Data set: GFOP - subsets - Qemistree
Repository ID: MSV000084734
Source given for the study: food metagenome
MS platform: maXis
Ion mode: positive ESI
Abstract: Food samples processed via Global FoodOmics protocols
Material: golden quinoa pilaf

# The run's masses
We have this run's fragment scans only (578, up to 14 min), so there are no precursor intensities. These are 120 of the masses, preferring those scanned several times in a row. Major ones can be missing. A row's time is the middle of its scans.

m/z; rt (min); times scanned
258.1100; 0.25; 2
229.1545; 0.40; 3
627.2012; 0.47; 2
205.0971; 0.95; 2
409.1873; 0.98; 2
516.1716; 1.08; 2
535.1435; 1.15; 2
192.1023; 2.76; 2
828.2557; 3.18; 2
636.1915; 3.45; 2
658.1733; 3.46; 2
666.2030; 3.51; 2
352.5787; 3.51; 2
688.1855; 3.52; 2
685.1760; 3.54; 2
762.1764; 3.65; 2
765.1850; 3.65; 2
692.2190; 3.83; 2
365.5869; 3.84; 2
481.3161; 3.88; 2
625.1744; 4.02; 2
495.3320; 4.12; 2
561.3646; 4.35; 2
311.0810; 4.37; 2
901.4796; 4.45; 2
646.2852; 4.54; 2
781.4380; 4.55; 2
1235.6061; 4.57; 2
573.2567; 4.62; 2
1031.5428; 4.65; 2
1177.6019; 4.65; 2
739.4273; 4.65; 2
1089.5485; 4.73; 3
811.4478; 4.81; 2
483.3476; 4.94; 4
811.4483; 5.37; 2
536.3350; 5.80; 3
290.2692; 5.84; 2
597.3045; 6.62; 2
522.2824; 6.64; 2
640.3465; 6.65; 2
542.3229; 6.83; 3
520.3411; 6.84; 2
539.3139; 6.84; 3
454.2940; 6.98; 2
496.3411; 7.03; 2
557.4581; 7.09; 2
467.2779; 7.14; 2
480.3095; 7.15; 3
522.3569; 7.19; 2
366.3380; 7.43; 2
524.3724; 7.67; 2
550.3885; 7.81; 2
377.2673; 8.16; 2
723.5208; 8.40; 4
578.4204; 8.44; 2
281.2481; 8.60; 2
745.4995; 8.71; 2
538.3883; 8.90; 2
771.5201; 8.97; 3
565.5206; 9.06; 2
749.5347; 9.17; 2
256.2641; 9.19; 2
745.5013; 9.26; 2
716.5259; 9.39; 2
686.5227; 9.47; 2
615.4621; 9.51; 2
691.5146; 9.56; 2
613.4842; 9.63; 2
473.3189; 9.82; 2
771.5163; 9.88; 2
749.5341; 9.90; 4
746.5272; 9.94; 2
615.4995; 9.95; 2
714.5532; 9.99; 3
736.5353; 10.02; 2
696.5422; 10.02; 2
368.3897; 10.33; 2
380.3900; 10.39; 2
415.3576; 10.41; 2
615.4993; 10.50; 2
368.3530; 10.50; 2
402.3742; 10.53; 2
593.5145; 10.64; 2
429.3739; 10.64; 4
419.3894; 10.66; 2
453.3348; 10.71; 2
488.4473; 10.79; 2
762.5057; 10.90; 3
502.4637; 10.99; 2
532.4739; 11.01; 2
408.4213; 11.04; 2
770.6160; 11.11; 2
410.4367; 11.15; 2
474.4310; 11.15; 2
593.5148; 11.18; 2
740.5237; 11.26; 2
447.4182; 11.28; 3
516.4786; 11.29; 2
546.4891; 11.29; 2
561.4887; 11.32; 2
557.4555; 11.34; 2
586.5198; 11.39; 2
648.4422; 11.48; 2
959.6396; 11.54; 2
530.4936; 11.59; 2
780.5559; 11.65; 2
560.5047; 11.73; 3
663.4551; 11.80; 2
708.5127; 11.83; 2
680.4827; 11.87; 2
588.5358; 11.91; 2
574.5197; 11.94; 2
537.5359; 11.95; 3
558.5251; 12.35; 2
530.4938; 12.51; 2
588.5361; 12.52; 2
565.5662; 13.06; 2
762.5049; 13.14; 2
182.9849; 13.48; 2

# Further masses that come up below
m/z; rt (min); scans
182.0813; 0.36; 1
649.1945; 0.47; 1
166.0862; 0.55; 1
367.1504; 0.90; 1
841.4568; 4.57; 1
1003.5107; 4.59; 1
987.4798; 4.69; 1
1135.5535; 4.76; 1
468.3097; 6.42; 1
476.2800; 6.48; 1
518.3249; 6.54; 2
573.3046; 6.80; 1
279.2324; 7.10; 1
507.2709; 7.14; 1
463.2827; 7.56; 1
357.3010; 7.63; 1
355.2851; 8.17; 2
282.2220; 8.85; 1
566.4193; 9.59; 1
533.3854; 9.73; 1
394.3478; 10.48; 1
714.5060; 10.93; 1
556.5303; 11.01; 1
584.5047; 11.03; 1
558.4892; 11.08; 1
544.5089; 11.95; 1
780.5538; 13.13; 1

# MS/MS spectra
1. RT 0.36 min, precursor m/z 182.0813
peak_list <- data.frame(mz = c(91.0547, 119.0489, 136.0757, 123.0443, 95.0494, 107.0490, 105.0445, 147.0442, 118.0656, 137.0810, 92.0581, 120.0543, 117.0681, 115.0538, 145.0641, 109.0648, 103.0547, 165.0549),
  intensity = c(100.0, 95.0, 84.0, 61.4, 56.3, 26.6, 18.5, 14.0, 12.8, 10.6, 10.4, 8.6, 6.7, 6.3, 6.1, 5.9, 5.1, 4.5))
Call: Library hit: Tyrosine; C9H11NO3; [M+H]+; NC(Cc1ccc(O)cc1)C(=O)O.
Assigned peaks:
- m/z 91.0547 C7H7+ benzyl/tropylium
- m/z 95.0494 C6H7O+ (piece *c1ccc(O)cc1)
- m/z 103.0547 C8H7+ loss of CH5NO3
- m/z 107.0490 C7H7O+ hydroxybenzyl
- m/z 109.0648 C7H9O+ (piece *Cc1ccc(O)cc1)
- m/z 118.0656 C8H8N+ loss of CH2O2 + H2O
- m/z 119.0489 C8H7O+ loss of CH5NO2
- m/z 123.0443 C7H7O2+ loss of C2H5NO
- m/z 136.0757 C8H10NO+ tyrosine immonium
- m/z 147.0442 C9H7O2+ loss of H2O + NH3
- m/z 165.0549 C9H9O3+ loss of NH3

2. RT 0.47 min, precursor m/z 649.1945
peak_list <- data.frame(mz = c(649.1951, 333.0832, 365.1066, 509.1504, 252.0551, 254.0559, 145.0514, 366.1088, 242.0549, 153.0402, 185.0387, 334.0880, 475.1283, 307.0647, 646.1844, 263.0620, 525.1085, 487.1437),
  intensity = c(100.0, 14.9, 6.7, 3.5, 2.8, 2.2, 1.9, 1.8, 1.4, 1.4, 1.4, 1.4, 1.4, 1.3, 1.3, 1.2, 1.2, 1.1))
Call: Tentatively COc1cc(OC2OC(COC3OC(COC4OC(CO)C(O)C(O)C4O)C(O)C(O)C3O)C(O)C(O)C2O)ccc1O or a related isomer (C25H38O18, [M+Na]+).
Assigned peaks:
- m/z 153.0402 C4H9O6+
- m/z 263.0620 C6H15O11+
- m/z 307.0647 C9H16NaO10+
- m/z 333.0832 C13H17O10+
- m/z 487.1437 C19H28NaO13+
- m/z 649.1951 C25H38NaO18+ (precursor)

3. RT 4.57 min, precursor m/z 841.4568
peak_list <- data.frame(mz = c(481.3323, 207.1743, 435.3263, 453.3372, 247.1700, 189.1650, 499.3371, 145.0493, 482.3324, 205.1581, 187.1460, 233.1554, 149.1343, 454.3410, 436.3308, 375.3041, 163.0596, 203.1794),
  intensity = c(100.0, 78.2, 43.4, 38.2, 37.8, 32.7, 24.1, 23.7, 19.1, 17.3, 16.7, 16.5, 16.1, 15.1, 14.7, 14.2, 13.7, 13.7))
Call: Tentatively COC(=O)C1(C)CCC2(C(=O)OC3OC(CO)C(O)C(O)C3O)CCC3(C)C(=CCC4C5(C)CCC(OC6OC(CO)C(O)C(O)C6O)C(C)(CO)C5CCC43C)C2C1 or a related isomer (C43H68O16, [M+H]+).
Assigned peaks:
- m/z 145.0493 C6H9O4+
- m/z 163.0596 C6H11O5+
- m/z 203.1794 C15H23+
- m/z 205.1581 C14H21O+
- m/z 207.1743 C14H23O+
- m/z 247.1700 C16H23O2+
- m/z 375.3041 C28H39+
- m/z 435.3263 C30H43O2+
- m/z 453.3372 C30H45O3+
- m/z 481.3323 C31H45O4+
Possible structures for C43H68O16 [M+H]+ (probability):
- 0.35 COC(=O)C1(C)CCC2(C(=O)OC3OC(CO)C(O)C(O)C3O)CCC3(C)C(=CCC4C5(C)CCC(OC6OC(CO)C(O)C(O)C6O)C(C)(CO)C5CCC43C)C2C1
- 0.04 CC(=O)C12CCC(C)(C)CC1C1=CCC3C4(C)CC(O)C(OC5OC(CO)C(O)C(O)C5OC5OC(CO)C(O)C(O)C5O)C(C)(C(=O)O)C4CCC3(C)C1(CO)CC2
- 0.61 other

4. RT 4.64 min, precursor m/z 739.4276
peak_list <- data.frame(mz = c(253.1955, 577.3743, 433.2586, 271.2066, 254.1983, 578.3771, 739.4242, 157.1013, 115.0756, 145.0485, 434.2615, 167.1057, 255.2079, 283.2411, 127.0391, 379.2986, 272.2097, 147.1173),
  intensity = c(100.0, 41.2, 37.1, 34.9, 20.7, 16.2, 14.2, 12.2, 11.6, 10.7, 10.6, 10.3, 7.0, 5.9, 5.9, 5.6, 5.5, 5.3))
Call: Tentatively CC(CCC1(O)OC2CC3C4CC=C5CC(OC6OC(CO)C(O)C(O)C6O)CCC5(C)C4CCC3(C)C2C1C)COC1OC(CO)C(O)C(O)C1O or a related isomer (C39H64O14, [M+H-H2O]+).
Assigned peaks:
- m/z 115.0756 C6H11O2+
- m/z 127.0391 C6H7O3+
- m/z 147.1173 C11H15+
- m/z 157.1013 C12H13+
- m/z 253.1955 C19H25+
- m/z 271.2066 C19H27O+
- m/z 283.2411 C21H31+
- m/z 379.2986 C27H39O+
- m/z 433.2586 C25H37O6+
- m/z 577.3743 C33H53O8+
- m/z 739.4242 C39H63O13+ (precursor)
Possible structures (probability):
- 0.13 CC(CCC1(O)OC2CC3C4CC=C5CC(OC6OC(CO)C(O)C(O)C6O)CCC5(C)C4CCC3(C)C2C1C)COC1OC(CO)C(O)C(O)C1O as [M+H-H2O]+
- 0.13 Funkioside C, CC1CCC2(OC1)OC1CC3C4CC=C5CC(OC6OC(CO)C(OC7OC(CO)C(O)C(O)C7O)C(O)C6O)CCC5(C)C4CCC3(C)C1C2C as [M+H]+
- 0.07 Melongoside F, CC1CCC2(OC1)OC1CC3C4CC=C5CC(OC6OC(CO)C(O)C(O)C6OC6OC(CO)C(O)C(O)C6O)CCC5(C)C4CCC3(C)C1C2C as [M+H]+
- 0.04 CC1CCC2(OC1)OC1CC3C4CC=C5CC(OC6OC(CO)C(O)C(OC7OC(CO)C(O)C(O)C7O)C6O)CCC5(C)C4CCC3(C)C1C2C as [M+H]+
- 0.63 other

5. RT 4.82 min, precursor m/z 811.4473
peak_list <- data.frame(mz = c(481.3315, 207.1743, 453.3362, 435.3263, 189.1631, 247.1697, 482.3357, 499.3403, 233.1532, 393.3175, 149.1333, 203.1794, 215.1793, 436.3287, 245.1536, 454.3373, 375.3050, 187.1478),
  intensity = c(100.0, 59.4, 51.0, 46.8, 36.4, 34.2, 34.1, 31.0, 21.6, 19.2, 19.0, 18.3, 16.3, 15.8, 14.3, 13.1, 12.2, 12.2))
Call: Tentatively Esculentoside C, COC(=O)C1(C)CCC2(C(=O)O)CCC3(C)C(=CCC4C5(C)CCC(OC6OCC(OC7OC(CO)C(O)C(O)C7O)C(O)C6O)C(C)(CO)C5CCC43C)C2C1 or a related isomer (C42H66O15, [M+H]+).
Assigned peaks:
- m/z 149.1333 C11H17+
- m/z 187.1478 C14H19+
- m/z 189.1631 C14H21+
- m/z 203.1794 C15H23+
- m/z 207.1743 C14H23O+
- m/z 215.1793 C16H23+
- m/z 233.1532 C15H21O2+
- m/z 245.1536 C16H21O2+
- m/z 247.1697 C16H23O2+
- m/z 375.3050 C28H39+
- m/z 393.3175 C28H41O+
- m/z 435.3263 C30H43O2+
- m/z 453.3362 C30H45O3+
- m/z 481.3315 C31H45O4+
- m/z 499.3403 C31H47O5+
Possible structures for C42H66O15 [M+H]+ (probability):
- 0.13 Esculentoside C, COC(=O)C1(C)CCC2(C(=O)O)CCC3(C)C(=CCC4C5(C)CCC(OC6OCC(OC7OC(CO)C(O)C(O)C7O)C(O)C6O)C(C)(CO)C5CCC43C)C2C1
- 0.13 COC(=O)C1(C)CCC2(C(=O)OC3OC(CO)C(O)C(O)C3O)CCC3(C)C(=CCC4C5(C)CCC(OC6OCC(O)C(O)C6O)C(C)(CO)C5CCC43C)C2C1
- 0.07 COC(=O)C1(C)CCC2(C(=O)O)CCC3(C)C(=CCC4C5(C)CCC(OC6OCC(O)C(O)C6OC6OC(CO)C(O)C(O)C6O)C(C)(CO)C5CCC43C)C2C1
- 0.67 other

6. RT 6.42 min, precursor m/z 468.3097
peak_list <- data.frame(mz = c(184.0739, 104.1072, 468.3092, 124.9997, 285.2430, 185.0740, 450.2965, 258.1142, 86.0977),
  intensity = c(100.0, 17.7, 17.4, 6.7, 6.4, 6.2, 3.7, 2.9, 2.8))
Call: lysophosphatidylcholine; LPC 14:0; C22H46NO7P; [M+H]+.
Assigned peaks:
- m/z 104.1072 C5H14NO+
- m/z 124.9997 C2H6O4P+
- m/z 184.0739 C5H15NO4P+
- m/z 285.2430 C17H33O3+
- m/z 468.3092 C22H47NO7P+ (precursor)

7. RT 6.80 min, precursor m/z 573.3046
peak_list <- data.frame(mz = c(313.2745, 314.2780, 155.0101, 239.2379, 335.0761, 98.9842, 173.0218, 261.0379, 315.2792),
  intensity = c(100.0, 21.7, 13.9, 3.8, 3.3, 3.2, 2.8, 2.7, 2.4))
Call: Likely the lipid LPI 16:0 (C25H49O12P, [M+H]+).
Assigned peaks:
- m/z 155.0101 C3H8O5P+
- m/z 313.2745 C19H37O3+

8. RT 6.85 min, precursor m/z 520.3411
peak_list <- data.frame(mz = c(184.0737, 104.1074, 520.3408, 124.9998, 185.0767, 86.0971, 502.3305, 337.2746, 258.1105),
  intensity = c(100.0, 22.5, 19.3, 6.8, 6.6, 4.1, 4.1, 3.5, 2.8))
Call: LPC 18:2, C26H50NO7P, [M+H]+; lysophosphatidylcholine by its class-specific fragments. Double-bond position and branching are not determined.
Assigned peaks:
- m/z 86.0971 C5H12N+
- m/z 104.1074 C5H14NO+
- m/z 124.9998 C2H6O4P+
- m/z 184.0737 C5H15NO4P+
- m/z 502.3305 C26H49NO6P+ loss of H2O
- m/z 520.3408 C26H51NO7P+ (precursor)

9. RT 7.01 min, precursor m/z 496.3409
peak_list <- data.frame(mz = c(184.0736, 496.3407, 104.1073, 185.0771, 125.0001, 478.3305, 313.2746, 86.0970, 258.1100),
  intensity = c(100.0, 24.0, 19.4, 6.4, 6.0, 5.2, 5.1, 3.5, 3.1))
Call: lysophosphatidylcholine; LPC 16:0; C24H50NO7P; [M+H]+.
Assigned peaks:
- m/z 104.1073 C5H14NO+
- m/z 125.0001 C2H6O4P+
- m/z 184.0736 C5H15NO4P+
- m/z 313.2746 C19H37O3+
- m/z 478.3305 C24H49NO6P+ loss of H2O
- m/z 496.3407 C24H51NO7P+ (precursor)

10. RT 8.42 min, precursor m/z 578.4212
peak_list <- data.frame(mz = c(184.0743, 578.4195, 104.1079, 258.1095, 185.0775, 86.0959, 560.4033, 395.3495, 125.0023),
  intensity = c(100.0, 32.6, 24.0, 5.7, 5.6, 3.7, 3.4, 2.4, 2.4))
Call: LPC 22:1, C30H60NO7P, [M+H]+; lysophosphatidylcholine by its class-specific fragments.
Assigned peaks:
- m/z 104.1079 C5H14NO+
- m/z 184.0743 C5H15NO4P+
- m/z 258.1095 C8H21NO6P+
- m/z 578.4195 C30H61NO7P+ (precursor)

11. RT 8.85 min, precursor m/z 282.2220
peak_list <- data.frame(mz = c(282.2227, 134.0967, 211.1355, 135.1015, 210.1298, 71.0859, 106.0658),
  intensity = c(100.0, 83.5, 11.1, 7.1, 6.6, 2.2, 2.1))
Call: Tentatively N-phenyl-4-(2,4,4-trimethylpentan-2-yl)aniline, CC(C)(C)CC(C)(C)c1ccc(Nc2ccccc2)cc1 (C20H27N, [M+H]+).
Assigned peaks:
- m/z 134.0967 C9H12N+
- m/z 211.1355 C15H17N+•
- m/z 282.2227 C20H28N+ (precursor)
Possible structures for C20H27N [M+H]+ (probability):
- 0.58 N-phenyl-4-(2,4,4-trimethylpentan-2-yl)aniline, CC(C)(C)CC(C)(C)c1ccc(Nc2ccccc2)cc1
- 0.10 DBDPA, CC(C)(C)c1ccc(Nc2ccc(C(C)(C)C)cc2)cc1
- 0.06 4-(2-methylheptan-2-yl)-N-phenylaniline, CCCCCC(C)(C)c1ccc(Nc2ccccc2)cc1
- 0.26 other

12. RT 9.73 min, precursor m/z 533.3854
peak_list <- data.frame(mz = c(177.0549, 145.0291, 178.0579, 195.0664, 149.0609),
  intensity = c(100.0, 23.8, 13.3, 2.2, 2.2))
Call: [M+H]+ of C32H52O6; probably COc1cc(C=CC(=O)OCCCCCCCCCCCCCCCCCCCCCC(=O)O)ccc1O or a near isomer. Class: Cinnamic acids and derivatives.
Assigned peaks:
- m/z 145.0291 C9H5O2+
- m/z 177.0549 C10H9O3+

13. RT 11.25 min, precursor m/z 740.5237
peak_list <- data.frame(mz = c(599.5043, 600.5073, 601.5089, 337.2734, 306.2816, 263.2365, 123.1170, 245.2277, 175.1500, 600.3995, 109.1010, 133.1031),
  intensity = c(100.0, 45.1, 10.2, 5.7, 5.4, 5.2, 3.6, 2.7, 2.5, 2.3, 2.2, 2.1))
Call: PE 36:4, C41H74NO8P, [M+H]+; phosphatidylethanolamine by its class-specific fragments. Sum composition; the individual chains are not resolved.
Assigned peaks:
- m/z 263.2365 C18H31O+
- m/z 337.2734 C21H37O3+
- m/z 599.5043 C39H67O4+

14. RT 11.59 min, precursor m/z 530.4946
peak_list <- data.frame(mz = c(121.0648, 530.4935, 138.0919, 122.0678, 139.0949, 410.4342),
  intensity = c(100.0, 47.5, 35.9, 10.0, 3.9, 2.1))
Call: Tentatively N-[2-(4-hydroxyphenyl)ethyl]heptacosanamide, CCCCCCCCCCCCCCCCCCCCCCCCCCC(=O)NCCc1ccc(O)cc1 or a related isomer (C35H63NO2, [M+H]+).
Assigned peaks:
- m/z 121.0648 C8H9O+
- m/z 138.0919 C8H12NO+
- m/z 530.4935 C35H64NO2+ (precursor)

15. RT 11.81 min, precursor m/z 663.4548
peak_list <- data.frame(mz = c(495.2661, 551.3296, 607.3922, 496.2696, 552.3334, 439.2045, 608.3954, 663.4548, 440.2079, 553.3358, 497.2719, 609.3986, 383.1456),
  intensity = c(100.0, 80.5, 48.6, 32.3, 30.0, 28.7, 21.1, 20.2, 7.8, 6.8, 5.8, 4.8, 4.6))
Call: [M+H]+ of Tris(2,4-di-tert-butylphenyl)phosphate (C42H63O4P); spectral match. CC(C)(C)c1cc(C(C)(C)C)ccc1OP(=O)(Oc1ccc(C(C)(C)C)cc1C(C)(C)C)Oc1ccc(C(C)(C)C)cc1C(C)(C)C.
Assigned peaks:
- m/z 439.2045 C26H32O4P+
- m/z 495.2661 C30H40O4P+
- m/z 551.3296 C34H48O4P+
- m/z 607.3922 C38H56O4P+ loss of C4H8
- m/z 663.4548 C42H64O4P+ (precursor)

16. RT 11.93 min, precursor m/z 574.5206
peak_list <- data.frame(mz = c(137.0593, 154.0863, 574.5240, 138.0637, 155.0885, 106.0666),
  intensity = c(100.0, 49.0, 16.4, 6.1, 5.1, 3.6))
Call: C37H67NO3, [M+H]+, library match (level 2). SMILES CCCCCCCCCCCCCCCCCCCCCCCCCCCCC(=O)NCCc1ccc(O)c(O)c1 The spectrum does not place double bonds or branches.
Assigned peaks:
- m/z 137.0593 C8H9O2+
- m/z 154.0863 C8H12NO2+
- m/z 574.5240 C37H68NO3+ (precursor)

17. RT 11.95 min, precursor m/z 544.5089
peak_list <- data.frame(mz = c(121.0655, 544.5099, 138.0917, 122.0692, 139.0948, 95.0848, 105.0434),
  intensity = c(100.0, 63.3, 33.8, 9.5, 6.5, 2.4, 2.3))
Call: Tentatively N-[2-(4-hydroxyphenyl)ethyl]octacosanamide, CCCCCCCCCCCCCCCCCCCCCCCCCCCC(=O)NCCc1ccc(O)cc1 or a related isomer (C36H65NO2, [M+H]+).
Assigned peaks:
- m/z 121.0655 C8H9O+
- m/z 138.0917 C8H12NO+
- m/z 544.5099 C36H66NO2+ (precursor)

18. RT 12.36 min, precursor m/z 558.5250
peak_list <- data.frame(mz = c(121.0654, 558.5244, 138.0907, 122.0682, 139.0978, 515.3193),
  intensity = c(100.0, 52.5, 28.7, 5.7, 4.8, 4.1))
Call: [M+H]+ of C37H67NO2; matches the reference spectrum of CCCCCCCCCCCCCCCCCCCCCCCCCCCCC(=O)NCCc1ccc(O)cc1. The spectrum does not place double bonds or branches.
Assigned peaks:
- m/z 121.0654 C8H9O+
- m/z 138.0907 C8H12NO+
- m/z 558.5244 C37H68NO2+ (precursor)

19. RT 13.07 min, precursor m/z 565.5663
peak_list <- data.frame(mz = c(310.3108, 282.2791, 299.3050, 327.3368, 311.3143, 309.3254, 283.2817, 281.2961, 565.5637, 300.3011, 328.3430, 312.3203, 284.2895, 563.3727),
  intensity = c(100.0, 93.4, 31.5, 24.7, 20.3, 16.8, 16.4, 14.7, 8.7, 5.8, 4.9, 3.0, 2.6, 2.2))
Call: Tentatively N-[2-(hexadecanoylamino)ethyl]octadecanamide, CCCCCCCCCCCCCCCCCC(=O)NCCNC(=O)CCCCCCCCCCCCCCC or a related isomer (C36H72N2O2, [M+H]+).
Assigned peaks:
- m/z 281.2961 C18H37N2+
- m/z 282.2791 C18H36NO+
- m/z 299.3050 C18H39N2O+
- m/z 309.3254 C20H41N2+
- m/z 310.3108 C20H40NO+
- m/z 327.3368 C20H43N2O+
- m/z 565.5637 C36H73N2O2+ (precursor)

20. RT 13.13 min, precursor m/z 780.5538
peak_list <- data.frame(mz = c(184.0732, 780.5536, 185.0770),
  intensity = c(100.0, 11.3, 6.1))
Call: PC 36:5, C44H78NO8P, [M+H]+; phosphatidylcholine by its class-specific fragments.
Assigned peaks:
- m/z 184.0732 C5H15NO4P+
- m/z 780.5536 C44H79NO8P+ (precursor)

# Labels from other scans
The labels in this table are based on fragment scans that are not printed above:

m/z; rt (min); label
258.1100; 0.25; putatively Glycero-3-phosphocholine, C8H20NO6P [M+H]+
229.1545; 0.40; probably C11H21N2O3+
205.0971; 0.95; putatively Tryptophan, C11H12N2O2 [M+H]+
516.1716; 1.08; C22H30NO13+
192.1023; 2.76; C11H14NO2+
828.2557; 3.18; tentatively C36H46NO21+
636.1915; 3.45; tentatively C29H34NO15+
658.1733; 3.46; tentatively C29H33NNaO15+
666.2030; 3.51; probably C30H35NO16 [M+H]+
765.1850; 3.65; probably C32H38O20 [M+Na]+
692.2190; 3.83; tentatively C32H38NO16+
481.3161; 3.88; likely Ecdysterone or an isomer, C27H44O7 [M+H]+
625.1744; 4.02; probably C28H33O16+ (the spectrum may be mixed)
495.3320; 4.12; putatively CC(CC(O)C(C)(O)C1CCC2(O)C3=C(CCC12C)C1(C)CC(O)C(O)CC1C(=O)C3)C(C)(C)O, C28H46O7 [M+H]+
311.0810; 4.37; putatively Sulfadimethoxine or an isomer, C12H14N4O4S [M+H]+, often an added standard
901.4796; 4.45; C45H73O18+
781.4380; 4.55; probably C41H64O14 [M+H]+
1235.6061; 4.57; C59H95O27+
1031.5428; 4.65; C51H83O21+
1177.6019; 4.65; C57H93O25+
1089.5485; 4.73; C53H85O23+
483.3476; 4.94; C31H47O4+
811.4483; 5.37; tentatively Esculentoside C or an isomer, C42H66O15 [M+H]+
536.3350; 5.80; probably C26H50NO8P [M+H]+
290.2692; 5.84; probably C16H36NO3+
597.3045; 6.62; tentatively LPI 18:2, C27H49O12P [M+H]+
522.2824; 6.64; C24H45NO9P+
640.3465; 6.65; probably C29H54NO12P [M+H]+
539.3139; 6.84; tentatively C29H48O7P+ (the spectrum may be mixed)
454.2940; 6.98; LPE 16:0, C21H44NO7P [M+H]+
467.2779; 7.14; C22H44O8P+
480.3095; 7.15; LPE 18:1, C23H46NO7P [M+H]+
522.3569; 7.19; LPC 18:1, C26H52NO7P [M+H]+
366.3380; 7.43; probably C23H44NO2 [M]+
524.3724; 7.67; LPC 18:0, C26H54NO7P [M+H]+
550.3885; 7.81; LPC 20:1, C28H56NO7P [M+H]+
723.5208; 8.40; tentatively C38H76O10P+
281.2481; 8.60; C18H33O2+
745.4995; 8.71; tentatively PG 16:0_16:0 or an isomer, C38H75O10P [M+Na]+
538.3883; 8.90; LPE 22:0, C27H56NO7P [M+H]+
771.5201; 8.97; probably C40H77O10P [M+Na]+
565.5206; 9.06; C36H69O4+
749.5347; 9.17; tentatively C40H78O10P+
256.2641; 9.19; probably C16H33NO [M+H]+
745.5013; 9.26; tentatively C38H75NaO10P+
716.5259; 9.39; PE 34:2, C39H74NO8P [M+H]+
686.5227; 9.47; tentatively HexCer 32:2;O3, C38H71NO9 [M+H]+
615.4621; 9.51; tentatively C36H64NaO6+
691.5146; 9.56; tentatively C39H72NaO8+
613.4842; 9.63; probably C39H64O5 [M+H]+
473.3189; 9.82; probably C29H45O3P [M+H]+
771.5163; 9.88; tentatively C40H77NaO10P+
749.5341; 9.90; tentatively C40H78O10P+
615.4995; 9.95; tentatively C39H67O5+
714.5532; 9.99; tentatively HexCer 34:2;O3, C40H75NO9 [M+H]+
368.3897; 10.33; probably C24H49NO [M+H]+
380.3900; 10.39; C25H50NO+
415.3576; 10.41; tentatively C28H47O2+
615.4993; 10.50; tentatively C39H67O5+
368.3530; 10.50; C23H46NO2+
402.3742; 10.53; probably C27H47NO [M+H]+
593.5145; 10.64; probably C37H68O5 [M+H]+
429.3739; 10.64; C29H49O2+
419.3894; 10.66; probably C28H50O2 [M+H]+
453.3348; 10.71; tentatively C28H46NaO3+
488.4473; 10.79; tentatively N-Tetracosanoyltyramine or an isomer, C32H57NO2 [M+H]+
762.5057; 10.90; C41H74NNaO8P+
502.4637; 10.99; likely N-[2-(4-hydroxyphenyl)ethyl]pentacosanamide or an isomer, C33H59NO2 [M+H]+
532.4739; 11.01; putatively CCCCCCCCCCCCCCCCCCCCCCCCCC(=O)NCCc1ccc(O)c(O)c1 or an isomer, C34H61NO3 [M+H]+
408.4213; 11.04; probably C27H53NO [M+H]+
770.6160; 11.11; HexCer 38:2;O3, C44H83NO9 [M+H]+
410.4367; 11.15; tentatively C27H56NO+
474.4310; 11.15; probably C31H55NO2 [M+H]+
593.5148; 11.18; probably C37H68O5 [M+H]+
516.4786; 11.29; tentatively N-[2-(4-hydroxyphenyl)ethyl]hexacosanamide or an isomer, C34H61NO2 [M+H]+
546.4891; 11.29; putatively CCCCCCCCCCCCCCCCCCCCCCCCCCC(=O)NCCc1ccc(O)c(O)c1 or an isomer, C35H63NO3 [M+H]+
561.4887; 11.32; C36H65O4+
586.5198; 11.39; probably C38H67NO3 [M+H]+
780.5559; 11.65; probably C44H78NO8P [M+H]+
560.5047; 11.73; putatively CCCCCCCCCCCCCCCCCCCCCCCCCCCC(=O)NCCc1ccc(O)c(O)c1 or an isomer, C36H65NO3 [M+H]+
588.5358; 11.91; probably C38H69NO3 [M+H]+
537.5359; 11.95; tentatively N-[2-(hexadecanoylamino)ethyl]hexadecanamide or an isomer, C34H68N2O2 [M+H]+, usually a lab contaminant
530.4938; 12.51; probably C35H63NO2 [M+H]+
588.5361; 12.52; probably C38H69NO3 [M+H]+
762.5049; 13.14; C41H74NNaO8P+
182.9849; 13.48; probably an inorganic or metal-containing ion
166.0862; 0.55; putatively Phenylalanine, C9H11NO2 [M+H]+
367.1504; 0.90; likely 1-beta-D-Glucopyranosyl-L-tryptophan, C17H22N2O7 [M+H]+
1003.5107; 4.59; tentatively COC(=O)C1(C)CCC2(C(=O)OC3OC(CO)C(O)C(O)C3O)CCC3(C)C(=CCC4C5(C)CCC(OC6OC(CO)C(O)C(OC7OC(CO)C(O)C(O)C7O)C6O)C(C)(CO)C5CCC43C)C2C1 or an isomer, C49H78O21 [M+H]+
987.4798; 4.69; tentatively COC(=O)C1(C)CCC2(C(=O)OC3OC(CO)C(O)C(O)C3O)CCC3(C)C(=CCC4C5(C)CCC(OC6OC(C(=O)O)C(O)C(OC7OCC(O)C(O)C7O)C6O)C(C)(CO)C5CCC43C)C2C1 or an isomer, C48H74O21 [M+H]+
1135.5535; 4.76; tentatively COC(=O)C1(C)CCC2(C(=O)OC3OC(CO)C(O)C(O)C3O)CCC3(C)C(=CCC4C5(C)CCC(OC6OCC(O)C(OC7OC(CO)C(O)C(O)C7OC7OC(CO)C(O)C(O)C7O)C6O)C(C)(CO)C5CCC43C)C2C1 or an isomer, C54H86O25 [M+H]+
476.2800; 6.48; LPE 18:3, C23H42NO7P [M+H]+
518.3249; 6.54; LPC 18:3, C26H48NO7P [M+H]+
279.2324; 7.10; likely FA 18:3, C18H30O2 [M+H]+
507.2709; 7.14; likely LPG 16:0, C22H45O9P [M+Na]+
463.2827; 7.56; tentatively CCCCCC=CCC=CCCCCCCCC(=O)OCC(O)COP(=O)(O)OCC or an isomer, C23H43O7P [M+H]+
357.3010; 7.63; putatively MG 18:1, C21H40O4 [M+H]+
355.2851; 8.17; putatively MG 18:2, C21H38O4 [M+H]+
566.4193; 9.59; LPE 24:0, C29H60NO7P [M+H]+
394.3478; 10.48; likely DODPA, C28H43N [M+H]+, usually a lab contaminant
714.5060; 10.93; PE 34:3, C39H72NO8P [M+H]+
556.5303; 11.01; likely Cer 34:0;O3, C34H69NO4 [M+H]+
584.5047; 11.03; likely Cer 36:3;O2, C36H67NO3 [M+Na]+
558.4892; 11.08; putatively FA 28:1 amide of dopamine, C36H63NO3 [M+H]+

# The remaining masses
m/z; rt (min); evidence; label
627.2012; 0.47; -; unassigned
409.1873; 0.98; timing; probably [2M+H]+ of the molecule that gives 205.0971 (putatively Tryptophan)
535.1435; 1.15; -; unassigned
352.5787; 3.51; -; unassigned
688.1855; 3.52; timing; probably [M+Na]+ of the molecule that gives 666.2030 (C30H35NO16)
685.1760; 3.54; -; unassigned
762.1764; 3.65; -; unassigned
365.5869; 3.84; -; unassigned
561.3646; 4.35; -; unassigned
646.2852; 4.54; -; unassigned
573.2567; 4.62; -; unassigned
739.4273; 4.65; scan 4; tentatively CC(CCC1(O)OC2CC3C4CC=C5CC(OC6OC(CO)C(O)C(O)C6O)CCC5(C)C4CCC3(C)C2C1C)COC1OC(CO)C(O)C(O)C1O or an isomer, C39H64O14 [M+H-H2O]+
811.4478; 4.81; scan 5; tentatively Esculentoside C or an isomer, C42H66O15 [M+H]+
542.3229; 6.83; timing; probably [M+Na]+ of the molecule that gives 520.3411 (LPC 18:2)
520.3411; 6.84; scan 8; LPC 18:2, C26H50NO7P [M+H]+
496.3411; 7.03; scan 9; LPC 16:0, C24H50NO7P [M+H]+
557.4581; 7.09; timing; probably [2M+H]+ of the molecule that gives 279.2324 (likely FA 18:3)
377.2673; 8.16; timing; probably [M+Na]+ of the molecule that gives 355.2851 (putatively MG 18:2)
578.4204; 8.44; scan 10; LPC 22:1, C30H60NO7P [M+H]+
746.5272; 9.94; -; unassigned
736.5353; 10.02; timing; probably [M+Na]+ of the molecule that gives 714.5532 (tentatively HexCer 34:2;O3)
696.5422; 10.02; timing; probably [M+H-H2O]+ of the molecule that gives 714.5532 (tentatively HexCer 34:2;O3)
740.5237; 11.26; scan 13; PE 36:4, C41H74NO8P [M+H]+
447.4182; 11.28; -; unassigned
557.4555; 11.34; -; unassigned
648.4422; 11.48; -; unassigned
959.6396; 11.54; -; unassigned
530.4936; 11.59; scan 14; tentatively N-[2-(4-hydroxyphenyl)ethyl]heptacosanamide or an isomer, C35H63NO2 [M+H]+
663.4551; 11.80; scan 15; putatively Tris(2,4-di-tert-butylphenyl)phosphate, C42H63O4P [M+H]+, usually a lab contaminant
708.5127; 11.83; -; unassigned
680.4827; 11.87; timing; probably [M+NH4]+ of the molecule that gives 663.4551 (putatively Tris(2,4-di-tert-butylphenyl)phosphate), usually a lab contaminant
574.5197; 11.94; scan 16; putatively CCCCCCCCCCCCCCCCCCCCCCCCCCCCC(=O)NCCc1ccc(O)c(O)c1 or an isomer, C37H67NO3 [M+H]+
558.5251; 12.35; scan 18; putatively CCCCCCCCCCCCCCCCCCCCCCCCCCCCC(=O)NCCc1ccc(O)cc1 or an isomer, C37H67NO2 [M+H]+
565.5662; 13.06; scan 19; tentatively N-[2-(hexadecanoylamino)ethyl]octadecanamide or an isomer, C36H72N2O2 [M+H]+, usually a lab contaminant
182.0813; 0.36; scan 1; putatively Tyrosine, C9H11NO3 [M+H]+
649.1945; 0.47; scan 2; tentatively COc1cc(OC2OC(COC3OC(COC4OC(CO)C(O)C(O)C4O)C(O)C(O)C3O)C(O)C(O)C2O)ccc1O or an isomer, C25H38O18 [M+Na]+
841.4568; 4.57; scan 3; tentatively COC(=O)C1(C)CCC2(C(=O)OC3OC(CO)C(O)C(O)C3O)CCC3(C)C(=CCC4C5(C)CCC(OC6OC(CO)C(O)C(O)C6O)C(C)(CO)C5CCC43C)C2C1 or an isomer, C43H68O16 [M+H]+
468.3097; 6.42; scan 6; LPC 14:0, C22H46NO7P [M+H]+
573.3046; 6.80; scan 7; likely LPI 16:0, C25H49O12P [M+H]+
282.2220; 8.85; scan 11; tentatively N-phenyl-4-(2,4,4-trimethylpentan-2-yl)aniline, C20H27N [M+H]+, usually a lab contaminant
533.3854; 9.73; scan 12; likely COc1cc(C=CC(=O)OCCCCCCCCCCCCCCCCCCCCCC(=O)O)ccc1O or an isomer, C32H52O6 [M+H]+
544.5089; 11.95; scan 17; tentatively N-[2-(4-hydroxyphenyl)ethyl]octacosanamide or an isomer, C36H65NO2 [M+H]+
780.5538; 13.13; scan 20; PC 36:5, C44H78NO8P [M+H]+

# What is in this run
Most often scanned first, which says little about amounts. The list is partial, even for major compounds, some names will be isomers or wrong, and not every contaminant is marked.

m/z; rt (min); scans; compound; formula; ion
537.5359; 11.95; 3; tentatively N-[2-(hexadecanoylamino)ethyl]hexadecanamide or an isomer, usually a lab contaminant; C34H68N2O2; [M+H]+
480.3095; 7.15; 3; LPE 18:1; C23H46NO7P; [M+H]+
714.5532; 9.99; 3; tentatively HexCer 34:2;O3; C40H75NO9; [M+H]+
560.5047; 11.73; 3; putatively CCCCCCCCCCCCCCCCCCCCCCCCCCCC(=O)NCCc1ccc(O)c(O)c1 or an isomer; C36H65NO3; [M+H]+
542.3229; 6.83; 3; LPC 18:2; C26H50NO7P; probably [M+Na]+
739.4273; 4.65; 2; tentatively CC(CCC1(O)OC2CC3C4CC=C5CC(OC6OC(CO)C(O)C(O)C6O)CCC5(C)C4CCC3(C)C2C1C)COC1OC(CO)C(O)C(O)C1O or an isomer; C39H64O14; [M+H-H2O]+
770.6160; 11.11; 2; HexCer 38:2;O3; C44H83NO9; [M+H]+
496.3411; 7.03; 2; LPC 16:0; C24H50NO7P; [M+H]+
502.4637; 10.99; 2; likely N-[2-(4-hydroxyphenyl)ethyl]pentacosanamide or an isomer; C33H59NO2; [M+H]+
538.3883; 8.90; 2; LPE 22:0; C27H56NO7P; [M+H]+
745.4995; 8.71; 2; tentatively PG 16:0_16:0 or an isomer; C38H75O10P; [M+Na]+
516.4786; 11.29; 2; tentatively N-[2-(4-hydroxyphenyl)ethyl]hexacosanamide or an isomer; C34H61NO2; [M+H]+
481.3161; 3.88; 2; likely Ecdysterone or an isomer; C27H44O7; [M+H]+
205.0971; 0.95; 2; putatively Tryptophan; C11H12N2O2; [M+H]+
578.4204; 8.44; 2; LPC 22:1; C30H60NO7P; [M+H]+
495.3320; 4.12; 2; putatively CC(CC(O)C(C)(O)C1CCC2(O)C3=C(CCC12C)C1(C)CC(O)C(O)CC1C(=O)C3)C(C)(C)O; C28H46O7; [M+H]+
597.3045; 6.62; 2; tentatively LPI 18:2; C27H49O12P; [M+H]+
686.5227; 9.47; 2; tentatively HexCer 32:2;O3; C38H71NO9; [M+H]+
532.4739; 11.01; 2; putatively CCCCCCCCCCCCCCCCCCCCCCCCCC(=O)NCCc1ccc(O)c(O)c1 or an isomer; C34H61NO3; [M+H]+
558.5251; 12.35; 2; putatively CCCCCCCCCCCCCCCCCCCCCCCCCCCCC(=O)NCCc1ccc(O)cc1 or an isomer; C37H67NO2; [M+H]+
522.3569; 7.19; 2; LPC 18:1; C26H52NO7P; [M+H]+
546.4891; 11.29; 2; putatively CCCCCCCCCCCCCCCCCCCCCCCCCCC(=O)NCCc1ccc(O)c(O)c1 or an isomer; C35H63NO3; [M+H]+
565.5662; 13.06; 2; tentatively N-[2-(hexadecanoylamino)ethyl]octadecanamide or an isomer, usually a lab contaminant; C36H72N2O2; [M+H]+
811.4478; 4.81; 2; tentatively Esculentoside C or an isomer; C42H66O15; [M+H]+
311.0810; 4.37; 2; putatively Sulfadimethoxine or an isomer, often an added standard; C12H14N4O4S; [M+H]+
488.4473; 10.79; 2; tentatively N-Tetracosanoyltyramine or an isomer; C32H57NO2; [M+H]+
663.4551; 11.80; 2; putatively Tris(2,4-di-tert-butylphenyl)phosphate, usually a lab contaminant; C42H63O4P; [M+H]+
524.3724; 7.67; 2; LPC 18:0; C26H54NO7P; [M+H]+
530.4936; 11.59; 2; tentatively N-[2-(4-hydroxyphenyl)ethyl]heptacosanamide or an isomer; C35H63NO2; [M+H]+
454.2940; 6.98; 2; LPE 16:0; C21H44NO7P; [M+H]+
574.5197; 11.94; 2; putatively CCCCCCCCCCCCCCCCCCCCCCCCCCCCC(=O)NCCc1ccc(O)c(O)c1 or an isomer; C37H67NO3; [M+H]+
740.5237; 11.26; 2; PE 36:4; C41H74NO8P; [M+H]+
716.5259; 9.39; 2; PE 34:2; C39H74NO8P; [M+H]+
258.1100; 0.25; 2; putatively Glycero-3-phosphocholine; C8H20NO6P; [M+H]+
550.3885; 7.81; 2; LPC 20:1; C28H56NO7P; [M+H]+
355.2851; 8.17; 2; putatively MG 18:2; C21H38O4; [M+H]+
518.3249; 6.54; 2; LPC 18:3; C26H48NO7P; [M+H]+
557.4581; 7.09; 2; likely FA 18:3; C18H30O2; probably [2M+H]+
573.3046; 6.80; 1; likely LPI 16:0; C25H49O12P; [M+H]+
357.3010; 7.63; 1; putatively MG 18:1; C21H40O4; [M+H]+
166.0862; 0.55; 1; putatively Phenylalanine; C9H11NO2; [M+H]+
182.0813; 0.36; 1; putatively Tyrosine; C9H11NO3; [M+H]+
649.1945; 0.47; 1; tentatively COc1cc(OC2OC(COC3OC(COC4OC(CO)C(O)C(O)C4O)C(O)C(O)C3O)C(O)C(O)C2O)ccc1O or an isomer; C25H38O18; [M+Na]+
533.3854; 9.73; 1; likely COc1cc(C=CC(=O)OCCCCCCCCCCCCCCCCCCCCCC(=O)O)ccc1O or an isomer; C32H52O6; [M+H]+
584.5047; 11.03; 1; likely Cer 36:3;O2; C36H67NO3; [M+Na]+
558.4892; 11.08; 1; putatively FA 28:1 amide of dopamine; C36H63NO3; [M+H]+
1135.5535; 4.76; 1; tentatively COC(=O)C1(C)CCC2(C(=O)OC3OC(CO)C(O)C(O)C3O)CCC3(C)C(=CCC4C5(C)CCC(OC6OCC(O)C(OC7OC(CO)C(O)C(O)C7OC7OC(CO)C(O)C(O)C7O)C6O)C(C)(CO)C5CCC43C)C2C1 or an isomer; C54H86O25; [M+H]+
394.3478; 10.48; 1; likely DODPA, usually a lab contaminant; C28H43N; [M+H]+
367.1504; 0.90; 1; likely 1-beta-D-Glucopyranosyl-L-tryptophan; C17H22N2O7; [M+H]+
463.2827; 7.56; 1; tentatively CCCCCC=CCC=CCCCCCCCC(=O)OCC(O)COP(=O)(O)OCC or an isomer; C23H43O7P; [M+H]+
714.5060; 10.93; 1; PE 34:3; C39H72NO8P; [M+H]+
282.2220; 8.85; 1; tentatively N-phenyl-4-(2,4,4-trimethylpentan-2-yl)aniline, usually a lab contaminant; C20H27N; [M+H]+
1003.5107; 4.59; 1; tentatively COC(=O)C1(C)CCC2(C(=O)OC3OC(CO)C(O)C(O)C3O)CCC3(C)C(=CCC4C5(C)CCC(OC6OC(CO)C(O)C(OC7OC(CO)C(O)C(O)C7O)C6O)C(C)(CO)C5CCC43C)C2C1 or an isomer; C49H78O21; [M+H]+
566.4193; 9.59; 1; LPE 24:0; C29H60NO7P; [M+H]+
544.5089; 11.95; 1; tentatively N-[2-(4-hydroxyphenyl)ethyl]octacosanamide or an isomer; C36H65NO2; [M+H]+
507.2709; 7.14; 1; likely LPG 16:0; C22H45O9P; [M+Na]+
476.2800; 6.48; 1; LPE 18:3; C23H42NO7P; [M+H]+
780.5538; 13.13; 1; PC 36:5; C44H78NO8P; [M+H]+
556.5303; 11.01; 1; likely Cer 34:0;O3; C34H69NO4; [M+H]+
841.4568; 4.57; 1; tentatively COC(=O)C1(C)CCC2(C(=O)OC3OC(CO)C(O)C(O)C3O)CCC3(C)C(=CCC4C5(C)CCC(OC6OC(CO)C(O)C(O)C6O)C(C)(CO)C5CCC43C)C2C1 or an isomer; C43H68O16; [M+H]+
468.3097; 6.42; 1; LPC 14:0; C22H46NO7P; [M+H]+
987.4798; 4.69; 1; tentatively COC(=O)C1(C)CCC2(C(=O)OC3OC(CO)C(O)C(O)C3O)CCC3(C)C(=CCC4C5(C)CCC(OC6OC(C(=O)O)C(O)C(OC7OCC(O)C(O)C7O)C6O)C(C)(CO)C5CCC43C)C2C1 or an isomer; C48H74O21; [M+H]+